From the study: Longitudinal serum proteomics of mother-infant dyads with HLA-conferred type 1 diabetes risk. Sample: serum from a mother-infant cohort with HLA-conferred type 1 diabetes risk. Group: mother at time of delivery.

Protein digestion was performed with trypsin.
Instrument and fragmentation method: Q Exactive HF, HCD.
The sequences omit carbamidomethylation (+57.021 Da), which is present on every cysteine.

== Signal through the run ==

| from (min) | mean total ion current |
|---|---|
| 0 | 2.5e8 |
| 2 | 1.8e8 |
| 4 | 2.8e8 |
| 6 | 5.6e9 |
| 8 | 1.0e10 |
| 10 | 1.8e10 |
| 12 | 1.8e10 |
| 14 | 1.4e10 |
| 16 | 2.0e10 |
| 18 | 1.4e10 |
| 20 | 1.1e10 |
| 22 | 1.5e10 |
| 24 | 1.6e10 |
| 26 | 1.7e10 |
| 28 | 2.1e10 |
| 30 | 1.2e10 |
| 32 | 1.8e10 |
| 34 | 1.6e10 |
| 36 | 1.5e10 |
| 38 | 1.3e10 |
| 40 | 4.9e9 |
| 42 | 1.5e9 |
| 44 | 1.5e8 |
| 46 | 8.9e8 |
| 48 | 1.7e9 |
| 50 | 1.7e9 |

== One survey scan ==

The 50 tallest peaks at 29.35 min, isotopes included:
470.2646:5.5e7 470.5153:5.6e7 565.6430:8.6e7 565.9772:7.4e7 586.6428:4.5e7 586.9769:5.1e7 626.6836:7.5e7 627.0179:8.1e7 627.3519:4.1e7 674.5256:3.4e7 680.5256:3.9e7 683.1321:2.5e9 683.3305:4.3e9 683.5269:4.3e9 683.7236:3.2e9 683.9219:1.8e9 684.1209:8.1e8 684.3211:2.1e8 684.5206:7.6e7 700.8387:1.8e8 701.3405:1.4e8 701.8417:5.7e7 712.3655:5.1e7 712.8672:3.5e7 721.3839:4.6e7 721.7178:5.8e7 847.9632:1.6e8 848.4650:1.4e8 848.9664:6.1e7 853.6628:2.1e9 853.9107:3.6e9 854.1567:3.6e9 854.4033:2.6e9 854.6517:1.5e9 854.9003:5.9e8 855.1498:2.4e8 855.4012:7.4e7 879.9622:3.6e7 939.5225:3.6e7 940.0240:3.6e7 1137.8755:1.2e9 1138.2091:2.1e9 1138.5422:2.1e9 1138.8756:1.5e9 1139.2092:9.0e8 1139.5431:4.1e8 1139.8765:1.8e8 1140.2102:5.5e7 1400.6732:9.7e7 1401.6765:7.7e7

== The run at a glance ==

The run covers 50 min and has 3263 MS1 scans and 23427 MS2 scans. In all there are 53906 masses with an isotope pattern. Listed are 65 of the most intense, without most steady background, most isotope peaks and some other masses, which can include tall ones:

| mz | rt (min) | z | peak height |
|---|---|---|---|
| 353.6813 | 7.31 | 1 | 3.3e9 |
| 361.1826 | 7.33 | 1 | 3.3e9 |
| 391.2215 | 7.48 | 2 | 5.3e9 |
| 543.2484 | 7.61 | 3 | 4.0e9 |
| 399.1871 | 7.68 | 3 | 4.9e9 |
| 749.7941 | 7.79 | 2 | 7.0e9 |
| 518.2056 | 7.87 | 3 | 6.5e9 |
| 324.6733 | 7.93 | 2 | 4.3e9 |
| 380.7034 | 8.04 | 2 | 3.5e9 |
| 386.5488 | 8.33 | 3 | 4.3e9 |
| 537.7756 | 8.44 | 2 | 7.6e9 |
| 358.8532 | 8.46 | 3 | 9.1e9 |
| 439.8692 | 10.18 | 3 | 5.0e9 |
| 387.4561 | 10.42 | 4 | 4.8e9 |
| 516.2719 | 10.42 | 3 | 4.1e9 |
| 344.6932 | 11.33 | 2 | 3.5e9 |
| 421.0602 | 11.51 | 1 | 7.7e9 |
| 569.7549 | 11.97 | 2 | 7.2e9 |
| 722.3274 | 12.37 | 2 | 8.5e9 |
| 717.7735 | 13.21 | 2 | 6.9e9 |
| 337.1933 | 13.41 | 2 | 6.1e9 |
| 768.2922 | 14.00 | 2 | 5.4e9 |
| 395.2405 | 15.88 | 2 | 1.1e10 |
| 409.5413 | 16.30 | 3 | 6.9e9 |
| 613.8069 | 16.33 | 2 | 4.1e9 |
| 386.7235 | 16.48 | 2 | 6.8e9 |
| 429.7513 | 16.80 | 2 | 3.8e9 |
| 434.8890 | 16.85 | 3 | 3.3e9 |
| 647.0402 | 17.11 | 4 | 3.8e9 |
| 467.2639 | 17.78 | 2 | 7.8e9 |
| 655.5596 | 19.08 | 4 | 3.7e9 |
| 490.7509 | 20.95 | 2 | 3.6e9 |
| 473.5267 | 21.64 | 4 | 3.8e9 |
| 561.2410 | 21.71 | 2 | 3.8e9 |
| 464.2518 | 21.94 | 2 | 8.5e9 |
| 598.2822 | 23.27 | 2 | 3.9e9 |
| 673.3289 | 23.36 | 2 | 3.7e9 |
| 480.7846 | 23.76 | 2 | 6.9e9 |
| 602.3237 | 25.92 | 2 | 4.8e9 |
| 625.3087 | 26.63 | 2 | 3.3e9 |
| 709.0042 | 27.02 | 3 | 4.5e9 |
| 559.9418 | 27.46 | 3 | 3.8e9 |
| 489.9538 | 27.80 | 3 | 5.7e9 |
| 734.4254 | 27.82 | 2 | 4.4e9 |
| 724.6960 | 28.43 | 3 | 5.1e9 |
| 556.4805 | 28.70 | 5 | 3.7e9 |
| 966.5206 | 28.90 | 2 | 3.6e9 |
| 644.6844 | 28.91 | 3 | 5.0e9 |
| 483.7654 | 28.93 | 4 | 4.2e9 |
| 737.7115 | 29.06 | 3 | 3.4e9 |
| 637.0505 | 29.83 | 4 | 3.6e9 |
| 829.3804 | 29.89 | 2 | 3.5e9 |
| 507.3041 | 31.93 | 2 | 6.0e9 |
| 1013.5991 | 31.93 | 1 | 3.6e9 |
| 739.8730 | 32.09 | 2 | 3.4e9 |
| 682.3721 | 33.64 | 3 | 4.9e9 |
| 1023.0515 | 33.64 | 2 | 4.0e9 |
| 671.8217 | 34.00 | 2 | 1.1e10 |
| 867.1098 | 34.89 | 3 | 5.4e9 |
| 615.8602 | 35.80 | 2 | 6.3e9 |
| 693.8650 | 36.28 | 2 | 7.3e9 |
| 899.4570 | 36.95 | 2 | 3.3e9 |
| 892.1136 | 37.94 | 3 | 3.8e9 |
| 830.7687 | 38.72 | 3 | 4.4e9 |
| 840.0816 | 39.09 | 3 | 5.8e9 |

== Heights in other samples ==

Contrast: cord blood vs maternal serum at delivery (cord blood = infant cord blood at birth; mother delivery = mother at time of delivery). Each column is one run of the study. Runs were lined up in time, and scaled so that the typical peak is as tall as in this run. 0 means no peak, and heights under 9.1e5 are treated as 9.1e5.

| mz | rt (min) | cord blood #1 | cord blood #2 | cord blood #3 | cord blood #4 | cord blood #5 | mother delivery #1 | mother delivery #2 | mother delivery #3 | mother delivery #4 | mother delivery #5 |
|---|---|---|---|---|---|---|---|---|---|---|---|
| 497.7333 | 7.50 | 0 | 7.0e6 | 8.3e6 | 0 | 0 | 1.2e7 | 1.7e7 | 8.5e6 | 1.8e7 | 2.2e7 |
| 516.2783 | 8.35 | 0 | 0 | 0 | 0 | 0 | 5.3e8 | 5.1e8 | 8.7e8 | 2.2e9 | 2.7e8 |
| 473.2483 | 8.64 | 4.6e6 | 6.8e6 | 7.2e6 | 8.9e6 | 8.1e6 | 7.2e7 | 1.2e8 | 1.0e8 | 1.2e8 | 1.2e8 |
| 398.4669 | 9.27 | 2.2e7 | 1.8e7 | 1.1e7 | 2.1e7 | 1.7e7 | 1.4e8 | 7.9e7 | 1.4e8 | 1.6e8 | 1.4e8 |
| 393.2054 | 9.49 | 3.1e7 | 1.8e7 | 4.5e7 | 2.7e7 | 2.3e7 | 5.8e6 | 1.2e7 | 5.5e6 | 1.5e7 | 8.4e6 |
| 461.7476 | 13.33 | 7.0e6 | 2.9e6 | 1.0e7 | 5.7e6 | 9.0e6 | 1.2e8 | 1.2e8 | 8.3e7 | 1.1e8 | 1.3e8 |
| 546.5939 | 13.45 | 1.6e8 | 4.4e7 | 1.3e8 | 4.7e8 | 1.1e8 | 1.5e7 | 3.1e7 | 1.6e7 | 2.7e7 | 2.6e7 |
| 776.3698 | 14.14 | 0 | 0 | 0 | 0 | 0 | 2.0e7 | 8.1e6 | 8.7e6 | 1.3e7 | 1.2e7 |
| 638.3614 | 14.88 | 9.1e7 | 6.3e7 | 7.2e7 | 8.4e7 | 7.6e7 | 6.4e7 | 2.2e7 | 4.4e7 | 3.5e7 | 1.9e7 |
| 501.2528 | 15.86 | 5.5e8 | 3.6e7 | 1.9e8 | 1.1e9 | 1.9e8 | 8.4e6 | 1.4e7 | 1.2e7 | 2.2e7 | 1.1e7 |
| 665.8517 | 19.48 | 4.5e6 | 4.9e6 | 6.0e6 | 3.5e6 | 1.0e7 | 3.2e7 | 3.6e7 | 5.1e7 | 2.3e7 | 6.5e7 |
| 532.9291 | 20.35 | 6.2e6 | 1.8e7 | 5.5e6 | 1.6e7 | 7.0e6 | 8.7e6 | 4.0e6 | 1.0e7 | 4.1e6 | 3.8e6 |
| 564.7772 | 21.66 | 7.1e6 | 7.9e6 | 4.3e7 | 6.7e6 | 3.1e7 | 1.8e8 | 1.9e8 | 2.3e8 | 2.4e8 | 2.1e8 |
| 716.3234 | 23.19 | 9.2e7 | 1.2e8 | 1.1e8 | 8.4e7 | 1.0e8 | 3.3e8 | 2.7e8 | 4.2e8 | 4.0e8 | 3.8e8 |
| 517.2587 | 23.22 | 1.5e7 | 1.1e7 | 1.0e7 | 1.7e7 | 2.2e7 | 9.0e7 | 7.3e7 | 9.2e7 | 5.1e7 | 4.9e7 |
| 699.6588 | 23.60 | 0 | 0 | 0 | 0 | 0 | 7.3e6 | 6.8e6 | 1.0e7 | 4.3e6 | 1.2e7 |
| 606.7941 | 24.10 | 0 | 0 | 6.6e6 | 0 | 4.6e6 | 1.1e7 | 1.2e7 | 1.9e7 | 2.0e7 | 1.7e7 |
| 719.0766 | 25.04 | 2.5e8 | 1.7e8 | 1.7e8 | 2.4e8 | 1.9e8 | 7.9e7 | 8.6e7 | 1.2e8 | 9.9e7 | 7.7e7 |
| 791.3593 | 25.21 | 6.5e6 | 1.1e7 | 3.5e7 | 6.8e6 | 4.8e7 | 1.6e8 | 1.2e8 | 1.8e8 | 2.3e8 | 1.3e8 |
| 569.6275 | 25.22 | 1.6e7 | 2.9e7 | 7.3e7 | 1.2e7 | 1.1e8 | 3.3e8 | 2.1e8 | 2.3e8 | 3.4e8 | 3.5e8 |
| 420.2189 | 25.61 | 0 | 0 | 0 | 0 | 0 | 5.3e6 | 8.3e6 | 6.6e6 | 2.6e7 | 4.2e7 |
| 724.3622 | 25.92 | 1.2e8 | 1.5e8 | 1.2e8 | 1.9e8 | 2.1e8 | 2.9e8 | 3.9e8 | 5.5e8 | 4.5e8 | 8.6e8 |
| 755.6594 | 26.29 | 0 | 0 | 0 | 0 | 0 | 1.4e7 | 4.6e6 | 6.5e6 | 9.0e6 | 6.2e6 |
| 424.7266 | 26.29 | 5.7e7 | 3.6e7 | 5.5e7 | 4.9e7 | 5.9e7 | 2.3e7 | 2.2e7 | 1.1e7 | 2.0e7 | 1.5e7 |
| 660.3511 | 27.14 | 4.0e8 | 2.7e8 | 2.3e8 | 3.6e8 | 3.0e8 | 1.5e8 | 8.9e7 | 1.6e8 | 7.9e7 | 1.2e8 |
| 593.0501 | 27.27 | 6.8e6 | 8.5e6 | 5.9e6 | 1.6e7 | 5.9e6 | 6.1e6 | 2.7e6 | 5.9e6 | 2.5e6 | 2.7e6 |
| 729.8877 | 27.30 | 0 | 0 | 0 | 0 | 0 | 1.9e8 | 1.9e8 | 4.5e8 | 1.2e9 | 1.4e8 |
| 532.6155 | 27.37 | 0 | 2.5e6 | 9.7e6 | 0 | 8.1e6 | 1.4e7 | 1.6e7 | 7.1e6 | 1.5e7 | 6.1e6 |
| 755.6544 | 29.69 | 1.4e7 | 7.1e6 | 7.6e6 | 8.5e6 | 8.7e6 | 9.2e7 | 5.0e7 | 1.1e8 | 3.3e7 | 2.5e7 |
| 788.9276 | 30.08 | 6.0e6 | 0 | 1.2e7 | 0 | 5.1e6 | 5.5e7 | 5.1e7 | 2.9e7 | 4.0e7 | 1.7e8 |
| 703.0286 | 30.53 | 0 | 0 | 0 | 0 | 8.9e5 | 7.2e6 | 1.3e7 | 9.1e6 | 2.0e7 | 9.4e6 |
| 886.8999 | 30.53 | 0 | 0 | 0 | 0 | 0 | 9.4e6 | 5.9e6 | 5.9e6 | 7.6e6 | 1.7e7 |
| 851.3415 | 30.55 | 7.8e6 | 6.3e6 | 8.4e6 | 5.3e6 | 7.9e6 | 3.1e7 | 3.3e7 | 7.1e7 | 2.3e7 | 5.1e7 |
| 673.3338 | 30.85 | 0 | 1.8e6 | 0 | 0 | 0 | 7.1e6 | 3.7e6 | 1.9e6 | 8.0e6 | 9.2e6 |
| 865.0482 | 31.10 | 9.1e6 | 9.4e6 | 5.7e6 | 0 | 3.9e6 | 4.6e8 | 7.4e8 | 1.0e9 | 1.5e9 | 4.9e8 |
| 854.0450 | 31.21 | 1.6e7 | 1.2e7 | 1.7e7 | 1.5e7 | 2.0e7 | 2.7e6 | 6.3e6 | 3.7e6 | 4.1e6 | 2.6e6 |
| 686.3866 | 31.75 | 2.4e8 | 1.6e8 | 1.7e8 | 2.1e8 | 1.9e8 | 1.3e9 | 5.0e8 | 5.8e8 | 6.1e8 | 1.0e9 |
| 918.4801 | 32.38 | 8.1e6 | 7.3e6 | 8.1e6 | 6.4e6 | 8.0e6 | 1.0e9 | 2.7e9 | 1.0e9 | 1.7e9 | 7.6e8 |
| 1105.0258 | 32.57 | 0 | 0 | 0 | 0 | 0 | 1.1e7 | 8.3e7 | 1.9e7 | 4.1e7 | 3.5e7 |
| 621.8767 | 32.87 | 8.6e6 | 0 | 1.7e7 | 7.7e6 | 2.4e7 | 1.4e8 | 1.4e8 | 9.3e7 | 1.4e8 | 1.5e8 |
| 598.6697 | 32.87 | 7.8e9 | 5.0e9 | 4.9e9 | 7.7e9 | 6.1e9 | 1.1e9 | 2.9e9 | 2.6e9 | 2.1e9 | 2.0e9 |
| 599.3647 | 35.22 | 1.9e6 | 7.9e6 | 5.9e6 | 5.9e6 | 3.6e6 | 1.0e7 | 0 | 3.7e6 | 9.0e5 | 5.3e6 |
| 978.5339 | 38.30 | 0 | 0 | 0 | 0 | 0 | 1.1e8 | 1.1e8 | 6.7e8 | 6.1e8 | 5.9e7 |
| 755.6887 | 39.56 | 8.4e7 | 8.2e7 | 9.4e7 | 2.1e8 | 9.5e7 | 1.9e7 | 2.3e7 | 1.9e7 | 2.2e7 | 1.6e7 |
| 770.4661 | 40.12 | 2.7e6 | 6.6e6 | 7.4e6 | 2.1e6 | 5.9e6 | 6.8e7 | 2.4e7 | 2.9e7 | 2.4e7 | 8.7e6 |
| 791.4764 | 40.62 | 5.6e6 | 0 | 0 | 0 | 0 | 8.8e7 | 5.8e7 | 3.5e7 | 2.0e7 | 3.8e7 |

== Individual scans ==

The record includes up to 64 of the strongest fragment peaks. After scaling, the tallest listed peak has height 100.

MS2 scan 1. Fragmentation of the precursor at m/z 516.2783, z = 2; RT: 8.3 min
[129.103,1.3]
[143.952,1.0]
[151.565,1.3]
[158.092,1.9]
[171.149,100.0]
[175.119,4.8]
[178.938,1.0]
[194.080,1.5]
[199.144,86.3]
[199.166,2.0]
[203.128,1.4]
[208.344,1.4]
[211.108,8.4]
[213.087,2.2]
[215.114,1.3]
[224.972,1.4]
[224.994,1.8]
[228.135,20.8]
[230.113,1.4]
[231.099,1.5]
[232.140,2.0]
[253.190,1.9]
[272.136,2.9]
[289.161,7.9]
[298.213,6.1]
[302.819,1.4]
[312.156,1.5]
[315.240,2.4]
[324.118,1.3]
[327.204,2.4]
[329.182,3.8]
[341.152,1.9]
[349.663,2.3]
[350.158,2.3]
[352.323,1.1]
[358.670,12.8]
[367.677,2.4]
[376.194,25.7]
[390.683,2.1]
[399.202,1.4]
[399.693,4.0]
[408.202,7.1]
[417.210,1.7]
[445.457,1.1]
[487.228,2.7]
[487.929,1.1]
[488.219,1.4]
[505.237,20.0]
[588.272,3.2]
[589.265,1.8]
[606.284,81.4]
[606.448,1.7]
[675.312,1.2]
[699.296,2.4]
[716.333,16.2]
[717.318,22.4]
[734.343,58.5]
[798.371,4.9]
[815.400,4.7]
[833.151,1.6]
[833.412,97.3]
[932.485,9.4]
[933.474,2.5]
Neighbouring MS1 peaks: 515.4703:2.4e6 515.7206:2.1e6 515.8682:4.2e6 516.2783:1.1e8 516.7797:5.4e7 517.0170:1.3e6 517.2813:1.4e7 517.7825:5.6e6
Labelled peaks: 175.119 y1; 232.140 y2; 289.161 y3; 376.194 y4; 505.237 y5; 606.284 y6; 734.343 y7; 367.677 y7^2; 833.412 y8; 417.210 y8^2; 932.485 y9; 199.144 b2; 298.213 b3; 158.092 y1-NH3; 215.114 y2-NH3; 272.136 y3-NH3; 487.228 y5-H2O; 588.272 y6-H2O; 716.333 y7-H2O; 717.318 y7-NH3; 358.670 y7-H2O^2; 815.400 y8-H2O; 408.202 y8-H2O^2; 171.149 a2; 213.087 int TE-H2O; 228.135 int VQ; 230.113 int QT; 231.099 int TE; 327.204 int VVQ; 329.182 int VQT
Putative peptide: VVVQTESGGR (firm)

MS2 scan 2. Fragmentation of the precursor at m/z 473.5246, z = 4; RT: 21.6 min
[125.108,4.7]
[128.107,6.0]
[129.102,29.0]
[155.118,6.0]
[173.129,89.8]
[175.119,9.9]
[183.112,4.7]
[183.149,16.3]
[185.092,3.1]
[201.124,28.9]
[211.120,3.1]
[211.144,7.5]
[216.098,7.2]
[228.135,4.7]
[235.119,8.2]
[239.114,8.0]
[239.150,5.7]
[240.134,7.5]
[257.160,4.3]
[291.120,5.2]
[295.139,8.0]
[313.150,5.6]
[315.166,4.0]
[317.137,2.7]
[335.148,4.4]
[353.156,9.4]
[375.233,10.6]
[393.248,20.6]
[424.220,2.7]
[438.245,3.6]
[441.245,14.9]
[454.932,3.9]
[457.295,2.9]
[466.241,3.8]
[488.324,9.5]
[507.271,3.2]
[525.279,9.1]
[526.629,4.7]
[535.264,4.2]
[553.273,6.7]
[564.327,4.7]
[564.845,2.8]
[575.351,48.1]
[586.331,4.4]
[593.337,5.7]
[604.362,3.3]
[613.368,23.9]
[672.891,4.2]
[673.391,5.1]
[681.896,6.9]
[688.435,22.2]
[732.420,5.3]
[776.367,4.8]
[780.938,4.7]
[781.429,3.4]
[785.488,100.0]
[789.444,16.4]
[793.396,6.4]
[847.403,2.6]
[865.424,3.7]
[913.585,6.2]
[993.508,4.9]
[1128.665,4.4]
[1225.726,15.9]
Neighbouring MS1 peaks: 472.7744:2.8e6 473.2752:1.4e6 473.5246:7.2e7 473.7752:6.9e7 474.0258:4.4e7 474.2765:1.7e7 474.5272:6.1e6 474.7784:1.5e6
Labelled peaks: 175.119 y1; 375.233 y3; 488.324 y4; 575.351 y5; 688.435 y6; 785.488 y7; 393.248 y7^2; 913.585 y8; 457.295 y8^2; 1128.665 y10; 564.845 y10^2; 1225.726 y11; 613.368 y11^2; 681.896 y12^2; 454.932 y12^3; 732.420 y13^2; 789.444 y14^2; 526.629 y14^3; 564.327 y15^3; 593.337 y16^3; 201.124 b2; 257.160 y2-NH3; 604.362 y11-H2O^2; 672.891 y12-H2O^2; 673.391 y12-NH3^2; 183.112 b2-H2O; 173.129 a2; 183.149 int PL-CO; 185.092 int PS; 211.120 int TH-CO; 211.144 int PL; 216.098 int NT; 228.135 int IN; 235.119 int HP; 239.114 int TH; 295.139 int PSQ-H2O; 313.150 int PSQ; 315.166 int SIN; 335.148 int NTH-H2O; 353.156 int NTH; 441.245 int PSQK; 466.241 int INTH
Putative peptide: LSINTHPSQKPLSITVR (firm)

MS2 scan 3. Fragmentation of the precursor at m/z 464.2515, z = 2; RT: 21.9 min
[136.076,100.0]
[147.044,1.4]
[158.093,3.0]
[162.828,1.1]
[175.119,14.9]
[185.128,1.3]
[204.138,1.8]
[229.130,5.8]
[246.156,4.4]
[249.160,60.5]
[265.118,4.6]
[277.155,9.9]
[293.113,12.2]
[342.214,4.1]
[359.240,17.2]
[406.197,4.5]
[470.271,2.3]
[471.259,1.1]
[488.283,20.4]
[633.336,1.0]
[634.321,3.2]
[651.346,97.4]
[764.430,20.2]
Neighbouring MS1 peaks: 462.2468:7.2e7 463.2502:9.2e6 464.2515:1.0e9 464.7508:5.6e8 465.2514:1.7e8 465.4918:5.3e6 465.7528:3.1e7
Labelled peaks: 175.119 y1; 246.156 y2; 359.240 y3; 488.283 y4; 651.346 y5; 764.430 y6; 277.155 b2; 158.093 y1-NH3; 229.130 y2-NH3; 342.214 y3-NH3; 470.271 y4-H2O; 471.259 y4-NH3; 633.336 y5-H2O; 634.321 y5-NH3; 249.160 a2; 185.128 int IA; 265.118 int YE-CO; 293.113 int YE; 406.197 int LYE; 136.076 immonium Y
Putative peptide: YLYEIAR (firm)

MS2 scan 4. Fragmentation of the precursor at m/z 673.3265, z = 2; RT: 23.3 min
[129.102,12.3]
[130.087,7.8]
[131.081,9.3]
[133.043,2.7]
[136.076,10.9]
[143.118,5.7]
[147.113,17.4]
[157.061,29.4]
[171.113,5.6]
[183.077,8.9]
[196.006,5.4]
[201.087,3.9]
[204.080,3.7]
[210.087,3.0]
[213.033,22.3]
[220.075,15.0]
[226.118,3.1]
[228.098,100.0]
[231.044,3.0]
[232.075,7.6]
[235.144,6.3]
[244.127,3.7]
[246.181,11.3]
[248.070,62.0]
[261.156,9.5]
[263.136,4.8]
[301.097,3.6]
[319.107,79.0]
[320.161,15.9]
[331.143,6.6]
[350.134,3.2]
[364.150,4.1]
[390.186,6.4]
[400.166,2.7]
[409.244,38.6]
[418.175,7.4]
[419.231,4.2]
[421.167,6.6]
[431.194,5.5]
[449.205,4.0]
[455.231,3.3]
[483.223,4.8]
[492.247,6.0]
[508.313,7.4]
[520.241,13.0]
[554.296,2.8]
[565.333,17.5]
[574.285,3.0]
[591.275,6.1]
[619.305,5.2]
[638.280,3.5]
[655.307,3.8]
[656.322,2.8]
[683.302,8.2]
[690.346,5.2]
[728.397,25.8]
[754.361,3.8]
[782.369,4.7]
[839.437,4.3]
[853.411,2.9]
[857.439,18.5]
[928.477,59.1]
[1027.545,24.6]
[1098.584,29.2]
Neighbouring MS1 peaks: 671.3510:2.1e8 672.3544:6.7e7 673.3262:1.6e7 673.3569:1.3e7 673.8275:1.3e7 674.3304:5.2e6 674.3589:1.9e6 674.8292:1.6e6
Labelled peaks: 147.113 y1; 246.181 y2; 409.244 y3; 508.313 y4; 565.333 y5; 728.397 y6; 857.439 y7; 928.477 y8; 1027.545 y9; 1098.584 y10; 248.070 b2; 319.107 b3; 418.175 b4; 129.102 y1-H2O; 130.087 y1-NH3; 839.437 y7-H2O; 301.097 b3-H2O; 400.166 b4-H2O; 220.075 a2; 143.118 int AV-CO; 171.113 int AV; 183.077 int AE-H2O; 201.087 int AE; 204.080 int CA-CO; 232.075 int CA; 320.161 int YGV; 331.143 int CAV; 350.134 int EYG; 364.150 int AEY; 419.231 int GVYV; 449.205 int EYGV; 483.223 int YGVY; 133.043 immonium C(cam); 136.076 immonium Y
Putative peptide: SCAVAEYGVYVK (firm)

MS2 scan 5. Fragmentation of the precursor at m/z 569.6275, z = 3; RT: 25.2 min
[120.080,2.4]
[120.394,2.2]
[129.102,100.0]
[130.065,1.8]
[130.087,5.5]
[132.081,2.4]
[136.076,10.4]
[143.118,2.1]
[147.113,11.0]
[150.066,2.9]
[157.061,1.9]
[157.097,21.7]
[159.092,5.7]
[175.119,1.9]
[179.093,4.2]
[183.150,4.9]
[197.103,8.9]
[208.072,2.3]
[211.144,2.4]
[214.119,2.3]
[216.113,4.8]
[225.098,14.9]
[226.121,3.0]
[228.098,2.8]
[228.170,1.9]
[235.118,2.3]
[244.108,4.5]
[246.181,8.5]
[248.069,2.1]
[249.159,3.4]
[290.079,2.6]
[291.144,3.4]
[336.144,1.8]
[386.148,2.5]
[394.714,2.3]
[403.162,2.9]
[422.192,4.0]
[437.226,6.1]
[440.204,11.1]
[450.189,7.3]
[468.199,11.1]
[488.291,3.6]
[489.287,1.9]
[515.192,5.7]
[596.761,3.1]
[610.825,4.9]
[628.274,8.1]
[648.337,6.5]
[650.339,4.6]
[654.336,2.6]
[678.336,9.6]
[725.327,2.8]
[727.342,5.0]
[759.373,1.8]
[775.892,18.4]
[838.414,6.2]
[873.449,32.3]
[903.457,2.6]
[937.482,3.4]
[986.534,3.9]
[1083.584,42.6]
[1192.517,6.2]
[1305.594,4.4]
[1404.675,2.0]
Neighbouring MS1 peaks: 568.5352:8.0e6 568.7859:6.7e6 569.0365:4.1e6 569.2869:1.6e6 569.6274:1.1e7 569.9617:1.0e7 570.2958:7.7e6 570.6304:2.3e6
Labelled peaks: 147.113 y1; 246.181 y2; 648.337 y5; 873.449 y7; 437.226 y7^2; 986.534 y8; 1083.584 y9; 610.825 y10^2; 654.336 y11^2; 775.892 y13^2; 157.097 b2; 214.119 b3; 130.087 y1-NH3; 228.170 y2-H2O; 759.373 y6-NH3; 129.102 a2; 183.150 int PL-CO; 197.103 int SH-CO; 211.144 int PL; 216.113 int GW-CO; 225.098 int SH; 235.118 int HP; 244.108 int GW; 290.079 int CE; 386.148 int PQC; 403.162 int CEI; 468.199 int GWSH; 515.192 int PQCE; 628.274 int PQCEI; 725.327 int PLPQCE; 727.342 int PQCEIV; 159.092 immonium W
Putative peptide: GVGWSHPLPQCEIVK (firm)

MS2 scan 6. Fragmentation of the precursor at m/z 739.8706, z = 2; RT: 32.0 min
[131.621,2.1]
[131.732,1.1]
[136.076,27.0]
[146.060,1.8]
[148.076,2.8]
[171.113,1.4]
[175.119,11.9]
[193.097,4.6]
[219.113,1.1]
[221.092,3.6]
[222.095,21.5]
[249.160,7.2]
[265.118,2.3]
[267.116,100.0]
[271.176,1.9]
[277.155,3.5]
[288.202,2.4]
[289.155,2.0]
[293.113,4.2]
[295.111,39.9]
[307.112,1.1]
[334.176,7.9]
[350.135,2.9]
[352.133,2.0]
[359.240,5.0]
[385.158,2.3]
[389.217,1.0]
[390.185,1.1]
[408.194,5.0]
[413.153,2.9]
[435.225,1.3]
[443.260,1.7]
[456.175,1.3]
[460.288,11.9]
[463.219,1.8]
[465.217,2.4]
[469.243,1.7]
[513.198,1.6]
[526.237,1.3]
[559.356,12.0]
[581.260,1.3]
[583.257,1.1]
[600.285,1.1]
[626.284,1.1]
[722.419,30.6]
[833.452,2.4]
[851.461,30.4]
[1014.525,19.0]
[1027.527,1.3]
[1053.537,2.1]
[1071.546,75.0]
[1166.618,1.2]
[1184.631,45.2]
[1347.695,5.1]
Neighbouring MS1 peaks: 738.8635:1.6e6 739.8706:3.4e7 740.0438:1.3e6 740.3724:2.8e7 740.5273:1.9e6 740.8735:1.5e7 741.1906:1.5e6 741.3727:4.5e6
Labelled peaks: 175.119 y1; 288.202 y2; 359.240 y3; 460.288 y4; 559.356 y5; 722.419 y6; 851.461 y7; 1014.525 y8; 1071.546 y9; 1184.631 y10; 1347.695 y11; 295.111 b2; 408.194 b3; 465.217 b4; 271.176 y2-NH3; 443.260 y4-NH3; 833.452 y7-H2O; 1053.537 y9-H2O; 1166.618 y10-H2O; 390.185 b3-H2O; 267.116 a2; 171.113 int LG; 193.097 int GY-CO; 221.092 int GY; 249.160 int YL-CO; 265.118 int YE-CO; 277.155 int YL; 293.113 int YE; 334.176 int YLG; 350.135 int GYE; 435.225 int YVTA; 456.175 int YEY; 463.219 int LGYE; 513.198 int GYEY; 136.076 immonium Y
Putative peptide: MYLGYEYVTAIR (firm)

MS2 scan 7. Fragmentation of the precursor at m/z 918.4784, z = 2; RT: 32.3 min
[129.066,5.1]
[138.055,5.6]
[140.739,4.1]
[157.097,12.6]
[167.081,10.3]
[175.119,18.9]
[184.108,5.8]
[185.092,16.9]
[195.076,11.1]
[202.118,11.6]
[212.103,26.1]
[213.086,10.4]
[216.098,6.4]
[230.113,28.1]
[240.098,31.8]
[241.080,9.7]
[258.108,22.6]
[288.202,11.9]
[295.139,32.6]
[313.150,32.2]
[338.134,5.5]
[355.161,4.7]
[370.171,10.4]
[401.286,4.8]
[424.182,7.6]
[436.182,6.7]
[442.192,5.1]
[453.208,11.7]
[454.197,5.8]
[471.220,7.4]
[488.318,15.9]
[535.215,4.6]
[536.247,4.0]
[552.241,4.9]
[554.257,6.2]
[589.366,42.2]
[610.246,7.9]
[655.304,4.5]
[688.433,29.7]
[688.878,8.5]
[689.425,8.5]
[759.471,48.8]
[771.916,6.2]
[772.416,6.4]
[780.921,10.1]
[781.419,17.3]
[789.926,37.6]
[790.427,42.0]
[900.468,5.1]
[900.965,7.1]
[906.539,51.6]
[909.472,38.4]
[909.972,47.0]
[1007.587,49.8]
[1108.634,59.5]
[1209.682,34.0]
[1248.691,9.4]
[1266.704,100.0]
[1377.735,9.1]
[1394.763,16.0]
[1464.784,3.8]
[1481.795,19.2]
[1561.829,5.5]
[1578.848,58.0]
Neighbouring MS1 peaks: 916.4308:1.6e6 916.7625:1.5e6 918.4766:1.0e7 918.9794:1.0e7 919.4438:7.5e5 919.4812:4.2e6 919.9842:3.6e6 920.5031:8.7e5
Labelled peaks: 175.119 y1; 288.202 y2; 401.286 y3; 488.318 y4; 589.366 y5; 688.433 y6; 759.471 y7; 906.539 y8; 1007.587 y9; 1108.634 y10; 1209.682 y11; 1266.704 y12; 1394.763 y13; 1481.795 y14; 1578.848 y15; 789.926 y15^2; 258.108 b2; 355.161 b3; 442.192 b4; 1248.691 y12-H2O; 1377.735 y13-NH3; 688.878 y13-H2O^2; 1561.829 y15-NH3; 780.921 y15-H2O^2; 781.419 y15-NH3^2; 240.098 b2-H2O; 241.080 b2-NH3; 338.134 b3-NH3; 424.182 b4-H2O; 552.241 b5-H2O; 610.246 b6-NH3; 230.113 a2; 909.472 prec-H2O^2; 909.972 prec-NH3^2; 157.097 int PS-CO; 167.081 int PS-H2O; 185.092 int PS; 216.098 int SQ; 295.139 int PSQ-H2O; 313.150 int PSQ; 370.171 int PSQG; 471.220 int PSQGT; 790.427 y15^2 13C
Putative peptide: QEPSQGTTTFAVTSILR (firm)

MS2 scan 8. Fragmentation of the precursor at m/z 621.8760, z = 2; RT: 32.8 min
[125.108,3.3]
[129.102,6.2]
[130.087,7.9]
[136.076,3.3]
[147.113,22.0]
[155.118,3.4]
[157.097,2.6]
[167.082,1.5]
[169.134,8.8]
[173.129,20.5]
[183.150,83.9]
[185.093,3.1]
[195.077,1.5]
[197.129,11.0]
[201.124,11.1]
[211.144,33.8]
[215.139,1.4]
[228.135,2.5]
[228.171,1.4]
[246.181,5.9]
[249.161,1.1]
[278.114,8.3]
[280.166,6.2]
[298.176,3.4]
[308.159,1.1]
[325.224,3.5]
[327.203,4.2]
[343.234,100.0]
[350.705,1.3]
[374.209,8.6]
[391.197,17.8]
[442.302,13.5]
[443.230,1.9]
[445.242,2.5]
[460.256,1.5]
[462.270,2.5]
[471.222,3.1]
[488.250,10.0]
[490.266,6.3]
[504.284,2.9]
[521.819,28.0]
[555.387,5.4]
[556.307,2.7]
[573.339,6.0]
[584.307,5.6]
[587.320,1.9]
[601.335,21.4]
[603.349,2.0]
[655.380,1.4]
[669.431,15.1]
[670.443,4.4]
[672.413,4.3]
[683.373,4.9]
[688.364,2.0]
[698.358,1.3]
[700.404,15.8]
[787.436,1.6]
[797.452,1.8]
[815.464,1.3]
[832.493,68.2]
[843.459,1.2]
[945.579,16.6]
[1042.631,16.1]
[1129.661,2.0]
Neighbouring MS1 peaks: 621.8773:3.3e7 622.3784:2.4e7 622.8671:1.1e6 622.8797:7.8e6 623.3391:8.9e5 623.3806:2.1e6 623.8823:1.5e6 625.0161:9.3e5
Labelled peaks: 147.113 y1; 246.181 y2; 343.234 y3; 442.302 y4; 555.387 y5; 669.431 y6; 832.493 y7; 945.579 y8; 1042.631 y9; 521.819 y9^2; 1129.661 y10; 201.124 b2; 298.176 b3; 688.364 b6; 129.102 y1-H2O; 130.087 y1-NH3; 228.171 y2-H2O; 325.224 y3-H2O; 815.464 y7-NH3; 280.166 b3-H2O; 173.129 a2; 157.097 int SP-CO; 167.082 int SP-H2O; 169.134 int VP-CO; 183.150 int PI-CO; 185.093 int SP; 197.129 int VP; 211.144 int PI; 228.135 int NL; 278.114 int YN; 327.203 int NLV; 374.209 int PIY; 391.197 int IYN; 488.250 int PIYN; 490.266 int YNLV; 504.284 int IYNL; 601.335 int PIYNL; 700.404 int PIYNLV; 136.076 immonium Y
Putative peptide: LSPIYNLVPVK (firm)

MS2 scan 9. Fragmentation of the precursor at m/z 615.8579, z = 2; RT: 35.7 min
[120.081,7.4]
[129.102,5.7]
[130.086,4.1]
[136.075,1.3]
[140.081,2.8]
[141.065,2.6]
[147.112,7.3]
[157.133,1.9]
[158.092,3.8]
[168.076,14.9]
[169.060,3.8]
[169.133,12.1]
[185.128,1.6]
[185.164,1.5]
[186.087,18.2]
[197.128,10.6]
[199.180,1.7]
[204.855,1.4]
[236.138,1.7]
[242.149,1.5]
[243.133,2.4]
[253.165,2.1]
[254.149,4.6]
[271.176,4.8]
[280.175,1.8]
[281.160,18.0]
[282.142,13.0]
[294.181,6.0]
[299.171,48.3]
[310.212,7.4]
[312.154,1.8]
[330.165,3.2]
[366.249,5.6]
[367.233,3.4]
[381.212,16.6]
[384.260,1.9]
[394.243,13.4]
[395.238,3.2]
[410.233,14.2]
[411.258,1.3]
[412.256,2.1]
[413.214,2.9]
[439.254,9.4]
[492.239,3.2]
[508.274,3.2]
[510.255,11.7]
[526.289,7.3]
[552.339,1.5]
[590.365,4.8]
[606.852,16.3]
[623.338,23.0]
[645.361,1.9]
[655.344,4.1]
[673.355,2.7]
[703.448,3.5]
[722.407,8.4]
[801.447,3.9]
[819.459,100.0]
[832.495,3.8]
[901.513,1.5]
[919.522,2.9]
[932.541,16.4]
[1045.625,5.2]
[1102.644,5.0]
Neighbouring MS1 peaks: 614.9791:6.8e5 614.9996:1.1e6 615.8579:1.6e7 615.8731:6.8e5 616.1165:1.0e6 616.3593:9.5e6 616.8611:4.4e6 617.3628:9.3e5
Labelled peaks: 147.112 y1; 294.181 y2; 381.212 y3; 510.255 y4; 623.338 y5; 722.407 y6; 819.459 y7; 410.233 y7^2; 932.541 y8; 1045.625 y9; 1102.644 y10; 186.087 b2; 299.171 b3; 412.256 b4; 129.102 y1-H2O; 130.086 y1-NH3; 492.239 y4-H2O; 801.447 y7-H2O; 168.076 b2-H2O; 169.060 b2-NH3; 281.160 b3-H2O; 282.142 b3-NH3; 394.243 b4-H2O; 590.365 b6-H2O; 703.448 b7-H2O; 832.495 b8-H2O; 919.522 b9-H2O; 158.092 a2; 271.176 a3; 384.260 a4; 606.852 prec-H2O^2; 169.133 int PV-CO; 197.128 int PV; 243.133 int LE; 310.212 int LPV; 312.154 int LES-H2O; 330.165 int LES; 439.254 int PVLE; 526.289 int PVLES; 673.355 int PVLESF; 120.081 immonium F
Putative peptide: QGLLPVLESFK (firm)

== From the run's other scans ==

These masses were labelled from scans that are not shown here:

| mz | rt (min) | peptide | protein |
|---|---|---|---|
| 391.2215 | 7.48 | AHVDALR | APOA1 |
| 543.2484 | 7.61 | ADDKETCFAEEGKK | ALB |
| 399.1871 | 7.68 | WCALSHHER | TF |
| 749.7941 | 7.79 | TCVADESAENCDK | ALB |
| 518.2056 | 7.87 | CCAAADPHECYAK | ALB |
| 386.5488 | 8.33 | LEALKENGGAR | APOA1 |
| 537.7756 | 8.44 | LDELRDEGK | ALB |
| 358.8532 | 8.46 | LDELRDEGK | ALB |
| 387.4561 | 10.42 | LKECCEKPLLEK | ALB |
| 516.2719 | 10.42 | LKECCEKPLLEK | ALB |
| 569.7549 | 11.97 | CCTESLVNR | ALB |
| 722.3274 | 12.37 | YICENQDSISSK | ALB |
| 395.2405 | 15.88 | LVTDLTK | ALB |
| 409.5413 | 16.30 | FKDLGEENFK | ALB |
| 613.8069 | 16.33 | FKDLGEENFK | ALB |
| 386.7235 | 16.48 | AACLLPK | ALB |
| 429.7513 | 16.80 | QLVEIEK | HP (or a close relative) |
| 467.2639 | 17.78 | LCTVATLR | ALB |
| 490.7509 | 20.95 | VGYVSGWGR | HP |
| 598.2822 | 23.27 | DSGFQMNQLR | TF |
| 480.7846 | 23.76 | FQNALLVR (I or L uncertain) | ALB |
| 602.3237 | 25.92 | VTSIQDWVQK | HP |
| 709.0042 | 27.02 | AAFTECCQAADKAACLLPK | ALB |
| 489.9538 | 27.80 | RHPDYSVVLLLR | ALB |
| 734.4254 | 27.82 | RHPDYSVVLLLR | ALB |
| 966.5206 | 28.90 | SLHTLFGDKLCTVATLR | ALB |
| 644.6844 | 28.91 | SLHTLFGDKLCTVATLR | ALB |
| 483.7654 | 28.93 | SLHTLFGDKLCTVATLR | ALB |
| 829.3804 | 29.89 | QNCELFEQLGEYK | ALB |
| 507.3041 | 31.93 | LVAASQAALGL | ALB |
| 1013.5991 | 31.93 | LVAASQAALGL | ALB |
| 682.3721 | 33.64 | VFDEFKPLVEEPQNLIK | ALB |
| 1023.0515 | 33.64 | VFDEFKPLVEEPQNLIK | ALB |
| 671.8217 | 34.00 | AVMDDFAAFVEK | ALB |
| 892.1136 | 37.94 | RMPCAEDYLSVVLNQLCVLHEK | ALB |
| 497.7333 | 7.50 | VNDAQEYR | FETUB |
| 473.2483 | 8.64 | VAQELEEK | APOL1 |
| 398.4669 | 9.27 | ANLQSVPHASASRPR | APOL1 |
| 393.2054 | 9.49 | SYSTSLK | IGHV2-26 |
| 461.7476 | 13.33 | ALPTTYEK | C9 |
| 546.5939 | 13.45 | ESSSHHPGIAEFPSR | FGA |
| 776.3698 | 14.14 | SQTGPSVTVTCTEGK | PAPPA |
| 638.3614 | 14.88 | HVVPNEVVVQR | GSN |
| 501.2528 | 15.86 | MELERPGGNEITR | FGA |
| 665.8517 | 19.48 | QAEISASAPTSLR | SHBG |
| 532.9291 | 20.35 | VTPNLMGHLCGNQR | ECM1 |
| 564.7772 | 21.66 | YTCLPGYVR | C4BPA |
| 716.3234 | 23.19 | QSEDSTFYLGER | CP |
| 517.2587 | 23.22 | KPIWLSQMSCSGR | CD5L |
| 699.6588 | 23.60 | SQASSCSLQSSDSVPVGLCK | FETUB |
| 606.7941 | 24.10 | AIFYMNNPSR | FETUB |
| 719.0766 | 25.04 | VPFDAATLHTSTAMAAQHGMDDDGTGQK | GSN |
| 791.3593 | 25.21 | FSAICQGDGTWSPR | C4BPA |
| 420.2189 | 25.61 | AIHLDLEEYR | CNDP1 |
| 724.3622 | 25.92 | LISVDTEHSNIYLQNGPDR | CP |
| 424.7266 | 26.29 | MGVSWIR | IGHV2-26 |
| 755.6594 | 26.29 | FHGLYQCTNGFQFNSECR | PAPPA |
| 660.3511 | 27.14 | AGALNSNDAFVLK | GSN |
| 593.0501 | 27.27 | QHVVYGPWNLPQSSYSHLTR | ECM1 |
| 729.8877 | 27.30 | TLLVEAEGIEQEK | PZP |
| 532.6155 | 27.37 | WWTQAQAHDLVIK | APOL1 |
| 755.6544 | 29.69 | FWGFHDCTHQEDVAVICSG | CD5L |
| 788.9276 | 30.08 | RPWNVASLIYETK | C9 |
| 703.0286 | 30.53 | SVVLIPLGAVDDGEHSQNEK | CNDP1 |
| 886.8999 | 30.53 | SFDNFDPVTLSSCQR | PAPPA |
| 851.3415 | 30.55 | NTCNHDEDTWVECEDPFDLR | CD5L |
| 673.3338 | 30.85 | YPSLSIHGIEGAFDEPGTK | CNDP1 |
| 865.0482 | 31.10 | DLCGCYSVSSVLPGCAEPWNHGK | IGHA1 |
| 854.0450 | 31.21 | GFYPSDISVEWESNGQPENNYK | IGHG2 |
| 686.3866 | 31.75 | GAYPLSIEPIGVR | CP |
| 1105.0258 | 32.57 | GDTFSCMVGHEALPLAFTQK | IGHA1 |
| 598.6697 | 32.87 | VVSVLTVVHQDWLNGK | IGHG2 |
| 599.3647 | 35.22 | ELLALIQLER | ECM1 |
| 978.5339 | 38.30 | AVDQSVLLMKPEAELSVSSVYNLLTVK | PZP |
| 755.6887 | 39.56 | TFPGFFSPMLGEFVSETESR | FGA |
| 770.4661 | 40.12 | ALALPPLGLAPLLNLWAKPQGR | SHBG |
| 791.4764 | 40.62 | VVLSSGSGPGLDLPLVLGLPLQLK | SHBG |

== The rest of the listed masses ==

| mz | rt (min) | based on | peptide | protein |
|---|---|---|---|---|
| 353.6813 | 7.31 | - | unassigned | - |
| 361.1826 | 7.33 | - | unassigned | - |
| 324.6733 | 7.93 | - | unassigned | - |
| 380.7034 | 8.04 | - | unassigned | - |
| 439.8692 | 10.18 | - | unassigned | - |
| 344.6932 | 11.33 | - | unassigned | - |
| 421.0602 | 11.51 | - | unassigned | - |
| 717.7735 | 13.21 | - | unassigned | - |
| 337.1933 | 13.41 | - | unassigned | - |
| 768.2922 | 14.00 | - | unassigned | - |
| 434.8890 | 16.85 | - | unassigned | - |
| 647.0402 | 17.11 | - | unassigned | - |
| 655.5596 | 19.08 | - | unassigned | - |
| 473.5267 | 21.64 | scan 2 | LSINTHPSQKPLSITVR | C3 |
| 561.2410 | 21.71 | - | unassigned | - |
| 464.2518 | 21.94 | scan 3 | YLYEIAR | ALB |
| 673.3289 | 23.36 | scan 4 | SCAVAEYGVYVK | HP (or a close relative) |
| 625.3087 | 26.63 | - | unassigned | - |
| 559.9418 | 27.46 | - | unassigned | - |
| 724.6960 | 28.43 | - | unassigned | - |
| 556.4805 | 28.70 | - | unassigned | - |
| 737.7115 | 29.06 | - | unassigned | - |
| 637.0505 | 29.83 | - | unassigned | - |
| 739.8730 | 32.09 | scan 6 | MYLGYEYVTAIR | TF |
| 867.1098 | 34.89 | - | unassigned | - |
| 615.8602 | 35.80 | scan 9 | QGLLPVLESFK | APOA1 |
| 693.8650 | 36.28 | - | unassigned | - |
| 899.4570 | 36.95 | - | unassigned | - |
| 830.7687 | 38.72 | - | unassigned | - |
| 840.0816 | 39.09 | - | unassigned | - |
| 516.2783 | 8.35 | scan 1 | VVVQTESGGR | PZP |
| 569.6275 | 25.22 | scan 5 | GVGWSHPLPQCEIVK | C4BPA |
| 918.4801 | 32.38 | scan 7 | QEPSQGTTTFAVTSILR | IGHA1 |
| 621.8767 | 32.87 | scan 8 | LSPIYNLVPVK | C9 |

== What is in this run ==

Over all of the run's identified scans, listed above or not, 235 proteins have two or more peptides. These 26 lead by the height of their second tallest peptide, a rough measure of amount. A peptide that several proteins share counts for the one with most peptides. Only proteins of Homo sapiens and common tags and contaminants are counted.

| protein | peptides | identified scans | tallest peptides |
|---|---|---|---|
| Albumin (ALB, P02768) | 267 | 1093 | 1.1e10 1.1e10 9.1e9 |
| Apolipoprotein A-I (APOA1, P02647) | 66 | 199 | 6.3e9 5.3e9 4.5e9 |
| Serotransferrin (TF, P02787) | 119 | 398 | 4.9e9 4.2e9 3.9e9 |
| Haptoglobin (HP, P00738) | 47 | 180 | 4.8e9 3.8e9 3.7e9 |
| Immunoglobulin gamma-1 heavy chain (P0DOX5) | 42 | 109 | 3.2e9 3.1e9 2.8e9 |
| Trypsin (P00761, Sus scrofa), a common contaminant | 13 | 41 | 5.4e9 3.1e9 1.6e9 |
| Apolipoprotein A-II (APOA2, P02652) | 22 | 60 | 2.7e9 2.5e9 9.1e8 |
| Immunoglobulin heavy constant gamma 2 (IGHG2, P01859) | 17 | 54 | 2.1e9 1.9e9 1.8e9 |
| Alpha-1-antitrypsin (SERPINA1, P01009) | 61 | 144 | 2.7e9 1.7e9 1.4e9 |
| Complement C3 (C3, P01024) | 213 | 484 | 3.8e9 1.5e9 1.3e9 |
| Immunoglobulin heavy constant mu (IGHM, P01871) | 33 | 94 | 2.5e9 1.5e9 1.5e9 |
| Immunoglobulin heavy constant alpha 1 (IGHA1, P01876) | 18 | 51 | 1.7e9 1.5e9 1.0e9 |
| Alpha-1-antichymotrypsin (SERPINA3, P01011) | 48 | 107 | 1.5e9 1.4e9 1.1e9 |
| Alpha-2-macroglobulin (A2M, P01023) | 129 | 318 | 1.6e9 1.3e9 1.2e9 |
| Vitamin D-binding protein (GC, P02774) | 39 | 88 | 1.6e9 1.3e9 1.1e9 |
| Immunoglobulin kappa light chain (P0DOX7) | 15 | 48 | 2.5e9 1.3e9 1.0e9 |
| Alpha-1-acid glycoprotein 1 (ORM1, P02763) | 18 | 35 | 1.5e9 1.3e9 1.3e9 |
| Ceruloplasmin (CP, P00450) | 86 | 196 | 1.3e9 1.1e9 6.1e8 |
| Hemopexin (HPX, P02790) | 50 | 133 | 1.3e9 1.1e9 9.1e8 |
| Kininogen-1 (KNG1, P01042) | 46 | 82 | 9.0e8 8.7e8 7.0e8 |
| Immunoglobulin lambda-1 light chain (P0DOX8) (or a close relative) | 11 | 43 | 8.1e8 7.6e8 5.3e8 |
| Alpha-1B-glycoprotein (A1BG, P04217) | 24 | 53 | 9.8e8 6.9e8 6.2e8 |
| Apolipoprotein C-III (APOC3, P02656) | 10 | 23 | 8.7e8 6.9e8 6.9e8 |
| Alpha-2-HS-glycoprotein (AHSG, P02765) | 21 | 56 | 1.3e9 6.8e8 5.9e8 |
| Pregnancy zone protein (PZP, P20742) | 48 | 94 | 6.0e8 5.3e8 3.1e8 |
| Complement factor H (CFH, P08603) | 80 | 157 | 5.9e8 5.1e8 3.4e8 |

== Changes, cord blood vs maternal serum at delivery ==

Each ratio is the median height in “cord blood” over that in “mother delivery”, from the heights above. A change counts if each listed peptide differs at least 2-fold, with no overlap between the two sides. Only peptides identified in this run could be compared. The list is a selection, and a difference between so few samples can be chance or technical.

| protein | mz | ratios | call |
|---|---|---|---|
| Fibrinogen alpha chain (FGA, P02671) | 755.6887, 546.5939, 501.2528 | 4.9, 5, 16 | higher in cord blood |
| Immunoglobulin heavy constant gamma 2 (IGHG2, P01859) | 598.6697, 854.0450 | 2.9, 4.3 | higher in cord blood |
| Immunoglobulin heavy variable 2-26 (IGHV2-26, A0A0B4J1V2) | 424.7266, 393.2054 | 2.8, 3.2 | higher in cord blood |
| Gelsolin (GSN, P06396) | 660.3511, 719.0766, 638.3614 | 2.5, 2.2, 2.2 | no clear change |
| Extracellular matrix protein 1 (ECM1, Q16610) | 599.3647, 532.9291, 593.0501 | 1.6, 1.7, 2.5 | no clear change |
| Ceruloplasmin (CP, P00450) | 686.3866, 716.3234, 724.3622 | 0.31, 0.26, 0.33 | lower in cord blood |
| CD5 antigen-like (CD5L, O43866) | 755.6544, 517.2587, 851.3415 | 0.17, 0.21, 0.24 | lower in cord blood |
| Sex hormone-binding globulin (SHBG, P04278) | 791.4764, 770.4661, 665.8517 | under 0.024, 0.246, 0.14 | lower in cord blood |
| Apolipoprotein L1 (APOL1, O14791) | 398.4669, 473.2483, 532.6155 | 0.13, 0.06, 0.18 | no clear change |
| Pappalysin-1 (PAPPA, Q13219) | 776.3698, 755.6594, 886.8999 | under 0.076, under 0.14, under 0.12 | lower in cord blood, where it was not detected |
| Beta-Ala-His dipeptidase (CNDP1, Q96KN2) | 703.0286, 673.3338, 420.2189 | under 0.097, under 0.13, under 0.11 | lower in cord blood |
| C4b-binding protein alpha chain (C4BPA, P04003) | 569.6275, 564.7772, 791.3593 | 0.088, 0.038, 0.069 | lower in cord blood |
| Complement component C9 (C9, P02748) | 621.8767, 461.7476, 788.9276 | 0.061, 0.058, 0.1 | lower in cord blood |
| Fetuin-B (FETUB, Q9UGM5) | 497.7333, 606.7941, 699.6588 | under 0.054, under 0.054, under 0.12 | lower in cord blood |
| Immunoglobulin heavy constant alpha 1 (IGHA1, P01876) | 918.4801, 865.0482, 1105.0258 | 0.008, 0.0077, under 0.026 | lower in cord blood |
| Pregnancy zone protein (PZP, P20742) | 516.2783, 729.8877, 978.5339 | under 0.0017, under 0.0048, under 0.0083 | lower in cord blood, where it was not detected |

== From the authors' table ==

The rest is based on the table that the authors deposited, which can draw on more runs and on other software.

Maternal serum proteins at delivery compared with the third trimester in humans

Serum from the same mothers was compared between the start of the third trimester and the time of delivery. Labour is accompanied by an inflammatory acute-phase response. Expulsion of the placenta removes the source of placental hormones such as placental lactogen and pregnancy-specific glycoproteins.

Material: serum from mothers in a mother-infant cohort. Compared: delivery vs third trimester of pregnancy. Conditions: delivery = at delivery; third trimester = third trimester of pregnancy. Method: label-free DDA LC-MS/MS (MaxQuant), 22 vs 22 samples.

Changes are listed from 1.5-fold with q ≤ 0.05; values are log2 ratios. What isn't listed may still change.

Of 387 proteins tested, 23 were higher and 14 lower in “delivery” than in “third trimester”.

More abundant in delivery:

| Gene | Protein | Log2 fold change | Replicates agreeing | q |
| --- | --- | --- | --- | --- |
| SAA2 | Serum amyloid A-2 protein | +6.4 | 17/17 | 2e-09 |
| SAA1/SAA2 | Serum amyloid A-1 protein | +5.8 | 22/22 | 2e-14 |
| CRP | C-reactive protein | +4.1 | 21/21 | 3e-09 |
| FGL1 | Fibrinogen-like protein 1 | +1.7 | 8/9 | 0.02 |
| LNPEP | Leucyl-cystinyl aminopeptidase | +1.5 | 20/21 | 1e-05 |
| FGG | Fibrinogen gamma chain | +1.2 | 18/22 | 0.006 |
| FGB | Fibrinogen beta chain | +1.2 | 16/22 | 0.01 |
| PAPPA | Pappalysin-1 | +1.1 | 20/22 | 2e-06 |
| CFHR3/CFHR4 | Complement factor H-related protein 3 | +1.0 | 18/21 | 0.0007 |
| CFD | Complement factor D | +1.0 | 18/21 | 0.0006 |
| LBP | Lipopolysaccharide-binding protein | +0.9 | 20/22 | 4e-05 |
| VWF | von Willebrand factor | +0.9 | 20/22 | 0.0007 |
| SAA4 | Serum amyloid A-4 protein | +0.8 | 21/22 | 9e-07 |
| NID1 | Nidogen-1 | +0.8 | 14/18 | 0.04 |
| LRG1 | Leucine-rich alpha-2-glycoprotein | +0.8 | 22/22 | 6e-08 |
| INHBC | Inhibin beta C chain | +0.7 | 11/13 | 0.02 |
| PRG4 | Proteoglycan 4 | +0.7 | 17/22 | 0.007 |
| RNASE1 | Ribonuclease pancreatic | +0.7 | 14/18 | 0.02 |
| CD14 | Monocyte differentiation antigen CD14 | +0.7 | 21/22 | 0.0005 |
| F5 | Coagulation factor V | +0.7 | 22/22 | 4e-06 |
| ORM1 | Alpha-1-acid glycoprotein 1 | +0.6 | 21/22 | 1e-07 |
| SERPINA3 | Alpha-1-antichymotrypsin | +0.6 | 20/22 | 1e-06 |
| CST3 | Cystatin-C | +0.6 | 20/22 | 0.006 |

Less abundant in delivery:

| Symbol | Protein name | Log2 fold change | Replicates agreeing | q |
| --- | --- | --- | --- | --- |
| CSH2/CSH1/GH1/… | Chorionic somatomammotropin hormone 2 | -5.5 | 7/7 | 4e-05 |
| CGB2/CGB1 | Choriogonadotropin subunit beta variant 2 | -3.1 | 5/5 | 0.0005 |
| PSG2 | Pregnancy-specific beta-1-glycoprotein 2 | -2.5 | 17/17 | 1e-07 |
| ENPP2 | Autotaxin | -1.7 | 20/22 | 0.0007 |
| PSG4/PSG7/PSG3/… | Pregnancy-specific beta-1-glycoprotein 4 | -1.4 | 19/22 | 0.0002 |
| CETP | Cholesteryl ester transfer protein | -1.2 | 20/22 | 5e-05 |
| PSG6 | Pregnancy-specific beta-1-glycoprotein 6 | -0.9 | 11/15 | 0.01 |
| HGFAC | Hepatocyte growth factor activator serine protease | -0.9 | 20/22 | 7e-05 |
| QSOX1 | Sulfhydryl oxidase 1 | -0.8 | 18/22 | 0.005 |
| PSG11/PSG1/PSG2/… | Pregnancy-specific beta-1-glycoprotein 11 | -0.7 | 17/22 | 0.005 |
| PSG3/PSG8/PSG1/… | Pregnancy-specific beta-1-glycoprotein 3 | -0.7 | 18/22 | 0.0009 |
| UBA52/RPS27A/UBB/… | Ubiquitin-ribosomal protein eL40 fusion protein | -0.6 | 14/15 | 0.02 |
| FCN2 | Ficolin-2 | -0.6 | 15/21 | 0.04 |

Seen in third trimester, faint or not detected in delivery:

| Symbol | Name | Replicates detected |
| --- | --- | --- |
| PSG5 | Pregnancy-specific beta-1-glycoprotein 5 | 19/22 |

The strongest rises are the acute-phase proteins serum amyloid A and C-reactive protein, with fibrinogen chains and lipopolysaccharide-binding protein also higher, consistent with an inflammatory response around labour. Chorionic somatomammotropin (placental lactogen) falls most, in line with its short half-life after the placenta is delivered. The hCG beta subunit and several pregnancy-specific glycoproteins also decline.